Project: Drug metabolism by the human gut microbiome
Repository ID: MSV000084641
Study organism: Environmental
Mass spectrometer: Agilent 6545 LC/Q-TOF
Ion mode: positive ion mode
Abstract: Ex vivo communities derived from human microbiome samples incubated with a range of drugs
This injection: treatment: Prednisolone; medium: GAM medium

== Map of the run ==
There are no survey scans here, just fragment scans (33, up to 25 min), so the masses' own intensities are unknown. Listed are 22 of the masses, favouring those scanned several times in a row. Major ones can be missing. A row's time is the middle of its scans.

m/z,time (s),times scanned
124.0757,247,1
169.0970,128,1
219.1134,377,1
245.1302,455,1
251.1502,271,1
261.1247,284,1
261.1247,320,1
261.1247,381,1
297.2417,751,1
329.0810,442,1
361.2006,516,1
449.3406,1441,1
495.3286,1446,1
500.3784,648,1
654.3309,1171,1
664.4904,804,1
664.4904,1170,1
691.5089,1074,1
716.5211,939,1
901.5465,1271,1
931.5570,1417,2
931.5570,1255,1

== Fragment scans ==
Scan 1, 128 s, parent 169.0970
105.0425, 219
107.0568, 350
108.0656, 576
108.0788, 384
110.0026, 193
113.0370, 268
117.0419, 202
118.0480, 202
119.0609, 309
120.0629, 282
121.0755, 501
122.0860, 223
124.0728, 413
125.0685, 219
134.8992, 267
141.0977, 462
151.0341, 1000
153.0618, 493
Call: C8H13N2O2+; most likely C8H12N2O2 as [M+H]+. No structure assigned. Some main peaks are unassigned, so the spectrum may be mixed.

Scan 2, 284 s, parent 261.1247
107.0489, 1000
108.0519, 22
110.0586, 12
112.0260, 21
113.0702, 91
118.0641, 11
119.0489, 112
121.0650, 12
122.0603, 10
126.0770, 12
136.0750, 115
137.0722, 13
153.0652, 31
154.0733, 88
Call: Level 3: C14H16N2O3 | [M+H]+ | cyclo(tyrosyl-prolyl) or isomer | O=C1NC(Cc2ccc(O)cc2)C(=O)N2CCCC12

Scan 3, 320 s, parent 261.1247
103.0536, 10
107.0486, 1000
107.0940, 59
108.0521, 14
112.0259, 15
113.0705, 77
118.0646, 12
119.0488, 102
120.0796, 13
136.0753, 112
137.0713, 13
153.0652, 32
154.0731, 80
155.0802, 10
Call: [M+H]+ of C14H16N2O3. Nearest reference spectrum cyclo(tyrosyl-prolyl), O=C1NC(Cc2ccc(O)cc2)C(=O)N2CCCC12; the fit is partial, so an isomer is as likely.

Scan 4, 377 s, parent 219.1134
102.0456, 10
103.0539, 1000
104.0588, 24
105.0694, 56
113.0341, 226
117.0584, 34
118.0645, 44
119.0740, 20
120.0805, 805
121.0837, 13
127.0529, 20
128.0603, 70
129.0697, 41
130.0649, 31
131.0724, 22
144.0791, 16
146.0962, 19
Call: C12H15N2O2+; most likely C12H14N2O2 as [M+H]+. No structure assigned.
Chance of each structure for C12H14N2O2 [M+H]+:
- Cyclo(L-Phe-Ala), CC1NC(=O)C(Cc2ccccc2)NC1=O, p=0.15
- something else, p=0.85

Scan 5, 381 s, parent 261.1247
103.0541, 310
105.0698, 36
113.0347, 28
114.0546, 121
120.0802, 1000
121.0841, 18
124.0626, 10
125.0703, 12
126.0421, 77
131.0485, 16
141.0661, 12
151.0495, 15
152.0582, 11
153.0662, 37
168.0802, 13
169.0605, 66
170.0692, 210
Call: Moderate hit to cyclo(Phe-4-Hyp), c1ccccc1CC1NC(=O)C2CC(O)CN2C1=O; C14H16N2O3 as [M+H]+. The formula is firmer than the structure.

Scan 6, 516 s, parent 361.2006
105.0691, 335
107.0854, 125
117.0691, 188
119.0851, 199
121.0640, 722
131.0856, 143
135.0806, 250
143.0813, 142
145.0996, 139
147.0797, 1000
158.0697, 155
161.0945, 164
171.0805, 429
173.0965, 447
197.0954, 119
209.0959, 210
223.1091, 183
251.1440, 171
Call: [M+H]+ of C21H28O5. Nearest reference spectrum prednisolone, CC12C=CC(=O)C=C1CCC1C2C(O)CC2(C)C1CCC2(O)C(=O)CO; the fit is partial, so an isomer is as likely. Alternative with the same formula: Aldosterone (CC12CCC(=O)C=C1CCC1C2C(O)CC2(C=O)C(C(=O)CO)CCC12).

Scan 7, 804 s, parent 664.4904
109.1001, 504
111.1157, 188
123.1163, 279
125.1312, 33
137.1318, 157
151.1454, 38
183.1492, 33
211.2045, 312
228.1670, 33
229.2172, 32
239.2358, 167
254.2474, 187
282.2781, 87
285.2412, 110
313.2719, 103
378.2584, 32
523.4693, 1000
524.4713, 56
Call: Fragments are those of a phosphatidylethanolamine. Mass fits PE 30:0, C35H70NO8P, as [M+H]+.

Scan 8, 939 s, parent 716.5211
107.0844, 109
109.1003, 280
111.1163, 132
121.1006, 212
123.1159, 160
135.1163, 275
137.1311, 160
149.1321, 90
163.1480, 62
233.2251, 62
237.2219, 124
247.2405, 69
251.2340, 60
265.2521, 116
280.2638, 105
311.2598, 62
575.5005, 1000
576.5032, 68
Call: PE 34:2, C39H74NO8P, [M+H]+; phosphatidylethanolamine by its class-specific fragments.

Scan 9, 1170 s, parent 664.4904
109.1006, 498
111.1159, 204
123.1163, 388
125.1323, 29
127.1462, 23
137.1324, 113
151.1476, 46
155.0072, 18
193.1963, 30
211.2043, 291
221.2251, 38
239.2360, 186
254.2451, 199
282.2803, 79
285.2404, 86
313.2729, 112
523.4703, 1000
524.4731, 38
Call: phosphatidylethanolamine; PE 30:0; C35H70NO8P; [M+H]+.

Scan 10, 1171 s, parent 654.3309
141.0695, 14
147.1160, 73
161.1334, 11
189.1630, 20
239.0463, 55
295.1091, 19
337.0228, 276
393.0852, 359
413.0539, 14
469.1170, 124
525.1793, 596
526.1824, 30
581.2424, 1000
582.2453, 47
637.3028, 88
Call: Likely CC(C)(C)c1ccc(OP2(=O)OCC3(CO2)COP(=O)(Oc2ccc(C(C)(C)C)cc2C(C)(C)C)OC3)c(C(C)(C)C)c1 (C33H50O8P2, [M+NH4]+).
Chance of each structure for C33H50O8P2 [M+NH4]+:
- CC(C)(C)c1ccc(OP2(=O)OCC3(CO2)COP(=O)(Oc2ccc(C(C)(C)C)cc2C(C)(C)C)OC3)c(C(C)(C)C)c1, p=0.72
- something else, p=0.28

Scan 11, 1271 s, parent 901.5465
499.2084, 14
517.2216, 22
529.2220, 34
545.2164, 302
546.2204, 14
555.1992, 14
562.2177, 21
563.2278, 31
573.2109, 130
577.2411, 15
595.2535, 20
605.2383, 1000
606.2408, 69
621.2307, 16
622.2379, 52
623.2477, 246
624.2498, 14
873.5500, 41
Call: C55H73N4O7+; most likely C55H72N4O7 as [M+H]+. No structure assigned.

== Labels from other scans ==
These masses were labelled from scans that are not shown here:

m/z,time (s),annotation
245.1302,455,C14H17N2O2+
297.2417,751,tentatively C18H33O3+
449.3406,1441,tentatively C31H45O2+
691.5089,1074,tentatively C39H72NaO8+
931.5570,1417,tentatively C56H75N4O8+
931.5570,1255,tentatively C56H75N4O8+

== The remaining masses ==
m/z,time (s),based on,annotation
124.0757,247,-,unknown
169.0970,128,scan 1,probably C8H12N2O2 [M+H]+ (the spectrum may be mixed)
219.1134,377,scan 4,probably C12H14N2O2 [M+H]+
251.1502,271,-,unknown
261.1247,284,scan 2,"tentatively cyclo(tyrosyl-prolyl) or an isomer, C14H16N2O3 [M+H]+"
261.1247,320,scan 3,"tentatively cyclo(tyrosyl-prolyl) or an isomer, C14H16N2O3 [M+H]+"
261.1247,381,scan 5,"tentatively cyclo(Phe-4-Hyp) or an isomer, C14H16N2O3 [M+H]+"
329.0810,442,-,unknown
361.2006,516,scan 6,"tentatively prednisolone or an isomer, C21H28O5 [M+H]+"
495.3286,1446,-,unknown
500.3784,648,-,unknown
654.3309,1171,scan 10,"likely CC(C)(C)c1ccc(OP2(=O)OCC3(CO2)COP(=O)(Oc2ccc(C(C)(C)C)cc2C(C)(C)C)OC3)c(C(C)(C)C)c1, C33H50O8P2 [M+NH4]+, usually a lab contaminant"
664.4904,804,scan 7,"PE 30:0, C35H70NO8P [M+H]+"
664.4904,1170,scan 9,"PE 30:0, C35H70NO8P [M+H]+"
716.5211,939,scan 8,"PE 34:2, C39H74NO8P [M+H]+"
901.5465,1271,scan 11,probably C55H72N4O7 [M+H]+

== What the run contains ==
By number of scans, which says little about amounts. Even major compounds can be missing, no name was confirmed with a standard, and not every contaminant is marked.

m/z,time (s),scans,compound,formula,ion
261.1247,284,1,tentatively cyclo(tyrosyl-prolyl) or an isomer,C14H16N2O3,[M+H]+
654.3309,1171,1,"likely CC(C)(C)c1ccc(OP2(=O)OCC3(CO2)COP(=O)(Oc2ccc(C(C)(C)C)cc2C(C)(C)C)OC3)c(C(C)(C)C)c1, usually a lab contaminant",C33H50O8P2,[M+NH4]+
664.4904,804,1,PE 30:0,C35H70NO8P,[M+H]+
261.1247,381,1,tentatively cyclo(Phe-4-Hyp) or an isomer,C14H16N2O3,[M+H]+
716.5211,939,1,PE 34:2,C39H74NO8P,[M+H]+
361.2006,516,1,tentatively prednisolone or an isomer,C21H28O5,[M+H]+